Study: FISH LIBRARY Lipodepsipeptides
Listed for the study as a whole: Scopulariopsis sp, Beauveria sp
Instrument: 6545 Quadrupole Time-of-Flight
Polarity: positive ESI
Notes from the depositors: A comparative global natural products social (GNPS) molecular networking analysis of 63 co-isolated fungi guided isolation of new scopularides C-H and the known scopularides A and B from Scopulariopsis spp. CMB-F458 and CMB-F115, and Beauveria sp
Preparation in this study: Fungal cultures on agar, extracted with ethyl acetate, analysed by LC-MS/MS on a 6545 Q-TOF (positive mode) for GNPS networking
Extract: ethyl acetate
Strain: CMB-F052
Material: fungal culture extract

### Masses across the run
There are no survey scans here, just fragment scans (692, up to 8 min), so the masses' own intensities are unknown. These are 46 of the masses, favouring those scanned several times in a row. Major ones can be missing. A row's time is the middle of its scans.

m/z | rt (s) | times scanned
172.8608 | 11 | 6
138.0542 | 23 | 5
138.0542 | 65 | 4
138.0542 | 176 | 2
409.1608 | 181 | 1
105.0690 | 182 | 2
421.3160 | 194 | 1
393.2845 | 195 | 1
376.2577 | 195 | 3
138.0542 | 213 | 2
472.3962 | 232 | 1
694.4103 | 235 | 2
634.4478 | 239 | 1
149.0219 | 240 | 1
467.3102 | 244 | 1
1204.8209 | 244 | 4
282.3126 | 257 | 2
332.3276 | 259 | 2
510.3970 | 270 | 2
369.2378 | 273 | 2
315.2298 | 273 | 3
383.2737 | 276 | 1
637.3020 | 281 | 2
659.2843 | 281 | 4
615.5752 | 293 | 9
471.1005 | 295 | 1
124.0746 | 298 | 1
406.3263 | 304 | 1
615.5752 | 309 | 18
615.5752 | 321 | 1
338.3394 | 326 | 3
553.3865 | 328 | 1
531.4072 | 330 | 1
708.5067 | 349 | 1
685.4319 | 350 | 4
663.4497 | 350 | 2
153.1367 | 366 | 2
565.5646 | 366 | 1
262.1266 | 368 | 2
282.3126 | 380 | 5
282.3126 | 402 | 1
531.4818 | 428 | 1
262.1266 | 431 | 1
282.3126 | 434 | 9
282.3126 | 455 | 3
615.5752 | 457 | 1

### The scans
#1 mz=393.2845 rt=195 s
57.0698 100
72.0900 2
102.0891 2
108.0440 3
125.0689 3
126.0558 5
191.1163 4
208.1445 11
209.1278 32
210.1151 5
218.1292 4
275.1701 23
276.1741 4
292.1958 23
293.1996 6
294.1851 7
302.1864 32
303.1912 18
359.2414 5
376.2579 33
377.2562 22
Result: [M+NH4]+ of C21H33N3O3; best candidate, uncertain: CC(C)(C)C(=O)Nc1cc(NC(=O)C(C)(C)C)cc(NC(=O)C(C)(C)C)c1. Estimated probability 0.69.
Chance of each structure for C21H33N3O3 [M+NH4]+: 69% CC(C)(C)C(=O)Nc1cc(NC(=O)C(C)(C)C)cc(NC(=O)C(C)(C)C)c1; 4% CC(C)(C)C(=O)Nc1cccc(NC(=O)C(C)(C)C)c1NC(=O)C(C)(C)C; 27% something else
Assigned peaks: 57.0698 C4H9+; 126.0558 C6H8NO2+; 208.1445 C11H18N3O+; 209.1278 C11H17N2O2+; 303.1912 C19H27O3+; 359.2414 C20H31N4O2+; 376.2579 C21H34N3O3+; 377.2562 C20H33N4O3+

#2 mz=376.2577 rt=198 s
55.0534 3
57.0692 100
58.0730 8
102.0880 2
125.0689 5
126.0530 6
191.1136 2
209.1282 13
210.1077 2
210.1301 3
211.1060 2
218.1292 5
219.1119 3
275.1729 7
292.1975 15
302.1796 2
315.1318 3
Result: Elutes with scan 1, and the two masses fit one molecule, C21H33N3O3, as [M+NH4]+ there and [M+H]+ here. [M+H]+ of C21H33N3O3, probably CC(C)(C)C(=O)Nc1cc(NC(=O)C(C)(C)C)cc(NC(=O)C(C)(C)C)c1. Estimated probability 0.72.
Chance of each structure for C21H33N3O3 [M+H]+: 72% CC(C)(C)C(=O)Nc1cc(NC(=O)C(C)(C)C)cc(NC(=O)C(C)(C)C)c1; 28% something else
Assigned peaks: 57.0692 C4H9+ (*C(C)(C)C); 125.0689 C6H9N2O+; 126.0530 C6H8NO2+; 209.1282 C11H17N2O2+; 218.1292 C12H16N3O+; 275.1729 C16H23N2O2+ (*c1cc(NC(=O)C(C)(C)C)cc(NC(=O)C(C)(C)C)c1); 292.1975 C16H26N3O2+ (*Nc1cc(NC(=O)C(C)(C)C)cc(NC(=O)C(C)(C)C)c1)

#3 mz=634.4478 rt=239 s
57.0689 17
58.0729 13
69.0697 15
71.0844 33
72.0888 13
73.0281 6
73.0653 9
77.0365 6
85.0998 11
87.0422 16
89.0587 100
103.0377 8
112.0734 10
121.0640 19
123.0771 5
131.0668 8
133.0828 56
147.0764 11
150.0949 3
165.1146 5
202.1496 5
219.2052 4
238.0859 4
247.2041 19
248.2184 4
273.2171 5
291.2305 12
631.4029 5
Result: [M+NH4]+ of C33H60O10; best candidate, uncertain: Nonoxynol-9, CCCCCCCCCc1ccc(OCCOCCOCCOCCOCCOCCOCCOCCOCCO)cc1. Estimated probability 0.61.
Chance of each structure for C33H60O10 [M+NH4]+: 61% Nonoxynol-9, CCCCCCCCCc1ccc(OCCOCCOCCOCCOCCOCCOCCOCCOCCO)cc1; 39% something else
Assigned peaks: 57.0689 C4H9+; 69.0697 C5H9+; 71.0844 C5H11+; 73.0281 C3H5O2+; 73.0653 C4H9O+; 77.0365 C6H5+; 85.0998 C6H13+; 87.0422 C4H7O2+; 89.0587 C4H9O2+; 103.0377 C4H7O3+; 121.0640 C8H9O+; 238.0859 C15H12NO2+; 247.2041 C17H27O+; 273.2171 C19H29O+; 291.2305 C19H31O2+

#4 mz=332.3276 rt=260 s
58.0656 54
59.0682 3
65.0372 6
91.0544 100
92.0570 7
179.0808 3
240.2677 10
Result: Benzyl-dimethyl-tetradecylammonium, CCCCCCCCCCCCCC[N+](C)(C)Cc1ccccc1 or a close isomer (C23H42N, [M]+). Estimated probability 0.95. Class: Benzene and substituted derivatives.
Assigned peaks: 58.0656 C3H8N+; 65.0372 C5H5+; 91.0544 C7H7+; 240.2677 C16H34N+

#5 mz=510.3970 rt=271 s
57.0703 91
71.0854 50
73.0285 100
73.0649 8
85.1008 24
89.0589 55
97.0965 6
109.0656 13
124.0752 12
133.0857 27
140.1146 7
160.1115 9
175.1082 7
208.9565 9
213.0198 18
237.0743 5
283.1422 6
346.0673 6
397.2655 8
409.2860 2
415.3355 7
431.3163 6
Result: C26H56NO8+; most likely C26H52O8 as [M+NH4]+. No structure assigned. Estimated probability 0.91.
Chance of each structure for C26H52O8 [M+NH4]+: 5% CCCCCCCCCCCCCOCCOCCOCCOCCOCCOCCOC=O (in silico); 5% CCCCCCCCCCCCCC(=O)OCCOCCOCCOCCOCCOCCO; 90% something else
Assigned peaks: 57.0703 C4H9+; 71.0854 C5H11+; 73.0285 C3H5O2+; 73.0649 C4H9O+; 85.1008 C6H13+; 89.0589 C4H9O2+; 109.0656 C7H9O+; 133.0857 C6H13O3+; 160.1115 C11H14N+; 415.3355 C24H47O5+

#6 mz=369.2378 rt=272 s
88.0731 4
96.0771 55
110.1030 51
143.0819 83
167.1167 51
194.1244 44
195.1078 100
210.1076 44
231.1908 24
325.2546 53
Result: [M+H]+ of C19H32N2O5; best candidate, uncertain: O=C(O)CCCCCCC1C(=O)NC(=O)N1CCC(O)C1CCCCC1. Estimated probability 0.60.
Assigned peaks: 143.0819 C6H11N2O2+; 167.1167 C9H15N2O+

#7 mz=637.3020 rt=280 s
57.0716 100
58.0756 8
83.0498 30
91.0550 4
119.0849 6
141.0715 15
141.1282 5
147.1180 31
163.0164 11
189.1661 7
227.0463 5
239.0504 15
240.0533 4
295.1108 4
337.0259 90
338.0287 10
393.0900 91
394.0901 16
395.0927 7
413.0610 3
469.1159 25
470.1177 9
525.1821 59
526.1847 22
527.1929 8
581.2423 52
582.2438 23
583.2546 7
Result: C33H51O8P2+; most likely C33H50O8P2 as [M+H]+. No structure assigned. Estimated probability 0.77.
Chance of each structure for C33H50O8P2 [M+H]+: 48% CC(C)(C)c1ccc(OP2(=O)OCC3(CO2)COP(=O)(Oc2ccc(C(C)(C)C)cc2C(C)(C)C)OC3)c(C(C)(C)C)c1; 52% something else
Assigned peaks: 57.0716 C4H9+; 83.0498 C5H7O+; 119.0849 C9H11+; 141.1282 C9H17O+; 147.1180 C11H15+; 469.1159 C21H27O8P2+; 525.1821 C25H35O8P2+; 527.1929 C25H37O8P2+; 581.2423 C29H43O8P2+; 583.2546 C29H45O8P2+

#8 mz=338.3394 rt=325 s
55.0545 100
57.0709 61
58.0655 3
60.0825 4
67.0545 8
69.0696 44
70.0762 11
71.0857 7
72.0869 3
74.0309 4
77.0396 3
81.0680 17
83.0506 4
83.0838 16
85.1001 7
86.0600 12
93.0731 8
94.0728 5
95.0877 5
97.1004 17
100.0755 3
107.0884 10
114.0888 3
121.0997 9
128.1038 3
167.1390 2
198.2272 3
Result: C22H44NO+; most likely C22H43NO as [M+H]+. No structure assigned. Estimated probability 0.93. Class: Fatty Acyls.
Assigned peaks: 55.0545 C4H7+; 57.0709 C4H9+; 67.0545 C5H7+; 69.0696 C5H9+; 71.0857 C5H11+; 81.0680 C6H9+; 83.0506 C5H7O+; 83.0838 C6H11+; 85.1001 C6H13+; 86.0600 C4H8NO+; 97.1004 C7H13+; 121.0997 C9H13+

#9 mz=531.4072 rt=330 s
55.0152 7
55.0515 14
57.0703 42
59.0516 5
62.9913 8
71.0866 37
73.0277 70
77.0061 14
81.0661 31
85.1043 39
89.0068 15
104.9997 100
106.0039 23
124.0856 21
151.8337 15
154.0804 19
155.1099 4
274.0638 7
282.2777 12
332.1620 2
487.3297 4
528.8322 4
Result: C30H59O5S+; most likely C30H58O5S as [M+H]+. No structure assigned. Estimated probability 0.72.
Chance of each structure for C30H58O5S [M+H]+: 26% Didodecyl 3,3'-sulphinylbispropionate, CCCCCCCCCCCCOC(=O)CC[S+]([O-])CCC(=O)OCCCCCCCCCCCC; 74% something else
Assigned peaks: 57.0703 C4H9+; 62.9913 CH3OS+; 71.0866 C5H11+; 73.0277 C3H5O2+; 77.0061 C2H5OS+; 89.0068 C3H5OS+; 104.9997 C3H5O2S+

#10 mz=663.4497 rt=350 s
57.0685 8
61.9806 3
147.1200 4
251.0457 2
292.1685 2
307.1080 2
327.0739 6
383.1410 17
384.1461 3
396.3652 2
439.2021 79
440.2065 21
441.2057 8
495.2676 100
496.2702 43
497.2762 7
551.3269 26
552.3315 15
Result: C42H63O4P, [M+H]+: Tris(2,4-di-tert-butylphenyl)phosphate or an isomer (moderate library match). CC(C)(C)c1ccc(OP(=O)(Oc2ccc(C(C)(C)C)cc2C(C)(C)C)Oc2ccc(C(C)(C)C)cc2C(C)(C)C)c(C(C)(C)C)c1.
Assigned peaks: 327.0739 C18H16O4P+; 383.1410 C22H24O4P+; 439.2021 C26H32O4P+; 495.2676 C30H40O4P+; 551.3269 C34H48O4P+

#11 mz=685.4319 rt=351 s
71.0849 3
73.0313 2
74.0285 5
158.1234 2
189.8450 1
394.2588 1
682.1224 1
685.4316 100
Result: Comes out with scan 10, and together they fit one molecule, C42H63O4P, as [M+H]+ there and [M+Na]+ here. [M+Na]+ of C42H63O4P, probably Tris(2,4-di-tert-butylphenyl)phosphate, CC(C)(C)c1ccc(OP(=O)(Oc2ccc(C(C)(C)C)cc2C(C)(C)C)Oc2ccc(C(C)(C)C)cc2C(C)(C)C)c(C(C)(C)C)c1. Another ion of the same compound would help confirm this. Estimated probability 0.78.
Assigned peaks: 71.0849 C5H11+; 685.4316 C42H63NaO4P+ precursor

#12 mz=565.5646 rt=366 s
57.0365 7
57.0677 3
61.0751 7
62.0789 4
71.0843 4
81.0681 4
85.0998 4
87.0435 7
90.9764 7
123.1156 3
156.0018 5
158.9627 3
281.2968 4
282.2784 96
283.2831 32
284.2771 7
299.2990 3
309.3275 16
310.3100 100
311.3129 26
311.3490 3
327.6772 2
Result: [M+H]+ of C36H72N2O2; probably N-[2-(hexadecanoylamino)ethyl]octadecanamide, CCCCCCCCCCCCCCCCCC(=O)NCCNC(=O)CCCCCCCCCCCCCCC or a near isomer. Estimated probability 0.71.
Assigned peaks: 61.0751 C2H9N2+; 71.0843 C5H11+; 87.0435 C4H7O2+; 281.2968 C18H37N2+; 282.2784 C18H36NO+; 309.3275 C20H41N2+; 310.3100 C20H40NO+

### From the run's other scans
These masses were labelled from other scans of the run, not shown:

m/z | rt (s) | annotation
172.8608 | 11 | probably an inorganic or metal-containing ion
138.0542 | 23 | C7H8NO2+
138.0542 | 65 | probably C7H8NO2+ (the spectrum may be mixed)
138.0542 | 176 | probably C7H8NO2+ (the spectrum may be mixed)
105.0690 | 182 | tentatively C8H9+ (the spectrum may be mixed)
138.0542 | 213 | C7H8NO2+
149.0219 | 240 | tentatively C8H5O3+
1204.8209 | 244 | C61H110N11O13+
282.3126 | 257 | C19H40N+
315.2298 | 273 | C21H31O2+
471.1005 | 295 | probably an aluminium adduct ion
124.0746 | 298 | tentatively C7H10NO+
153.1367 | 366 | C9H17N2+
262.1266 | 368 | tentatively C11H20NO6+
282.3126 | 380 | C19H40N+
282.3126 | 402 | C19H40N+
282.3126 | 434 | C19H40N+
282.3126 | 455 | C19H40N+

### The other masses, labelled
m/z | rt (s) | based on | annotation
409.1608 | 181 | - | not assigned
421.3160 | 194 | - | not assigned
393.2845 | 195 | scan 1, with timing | probably [M+NH4]+ of the molecule that gives 376.2577 (C21H33N3O3), usually a lab contaminant
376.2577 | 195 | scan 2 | likely CC(C)(C)C(=O)Nc1cc(NC(=O)C(C)(C)C)cc(NC(=O)C(C)(C)C)c1, C21H33N3O3 [M+H]+, usually a lab contaminant
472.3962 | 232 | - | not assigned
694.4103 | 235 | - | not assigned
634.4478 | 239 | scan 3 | tentatively Nonoxynol-9, C33H60O10 [M+NH4]+, usually a lab contaminant
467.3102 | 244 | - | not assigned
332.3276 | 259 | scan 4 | Benzyl-dimethyl-tetradecylammonium or an isomer, C23H42N [M]+, usually a lab contaminant
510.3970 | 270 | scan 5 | probably C26H52O8 [M+NH4]+
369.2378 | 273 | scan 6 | tentatively O=C(O)CCCCCCC1C(=O)NC(=O)N1CCC(O)C1CCCCC1, C19H32N2O5 [M+H]+
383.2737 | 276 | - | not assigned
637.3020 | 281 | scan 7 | probably C33H50O8P2 [M+H]+
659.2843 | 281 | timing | probably [M+Na]+ of the molecule that gives 637.3020 (C33H50O8P2)
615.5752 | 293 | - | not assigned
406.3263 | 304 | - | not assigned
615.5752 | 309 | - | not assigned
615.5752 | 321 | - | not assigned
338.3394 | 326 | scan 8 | probably C22H43NO [M+H]+
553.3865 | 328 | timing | probably [M+Na]+ of the molecule that gives 531.4072 (C30H58O5S)
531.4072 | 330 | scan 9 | probably C30H58O5S [M+H]+
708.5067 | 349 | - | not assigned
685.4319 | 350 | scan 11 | likely Tris(2,4-di-tert-butylphenyl)phosphate, C42H63O4P [M+Na]+, usually a lab contaminant
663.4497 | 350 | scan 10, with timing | probably [M+H]+ of the molecule that gives 685.4319 (likely Tris(2,4-di-tert-butylphenyl)phosphate), usually a lab contaminant
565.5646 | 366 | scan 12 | likely N-[2-(hexadecanoylamino)ethyl]octadecanamide or an isomer, C36H72N2O2 [M+H]+, usually a lab contaminant
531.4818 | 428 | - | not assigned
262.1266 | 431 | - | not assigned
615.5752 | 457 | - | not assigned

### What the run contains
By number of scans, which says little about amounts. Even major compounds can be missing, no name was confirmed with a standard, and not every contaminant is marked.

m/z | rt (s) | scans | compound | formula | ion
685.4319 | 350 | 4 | likely Tris(2,4-di-tert-butylphenyl)phosphate, usually a lab contaminant | C42H63O4P | [M+Na]+
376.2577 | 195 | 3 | likely CC(C)(C)C(=O)Nc1cc(NC(=O)C(C)(C)C)cc(NC(=O)C(C)(C)C)c1, usually a lab contaminant | C21H33N3O3 | [M+H]+
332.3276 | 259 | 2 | Benzyl-dimethyl-tetradecylammonium or an isomer, usually a lab contaminant | C23H42N | [M]+
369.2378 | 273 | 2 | tentatively O=C(O)CCCCCCC1C(=O)NC(=O)N1CCC(O)C1CCCCC1 | C19H32N2O5 | [M+H]+
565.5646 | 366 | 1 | likely N-[2-(hexadecanoylamino)ethyl]octadecanamide or an isomer, usually a lab contaminant | C36H72N2O2 | [M+H]+
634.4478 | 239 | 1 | tentatively Nonoxynol-9, usually a lab contaminant | C33H60O10 | [M+NH4]+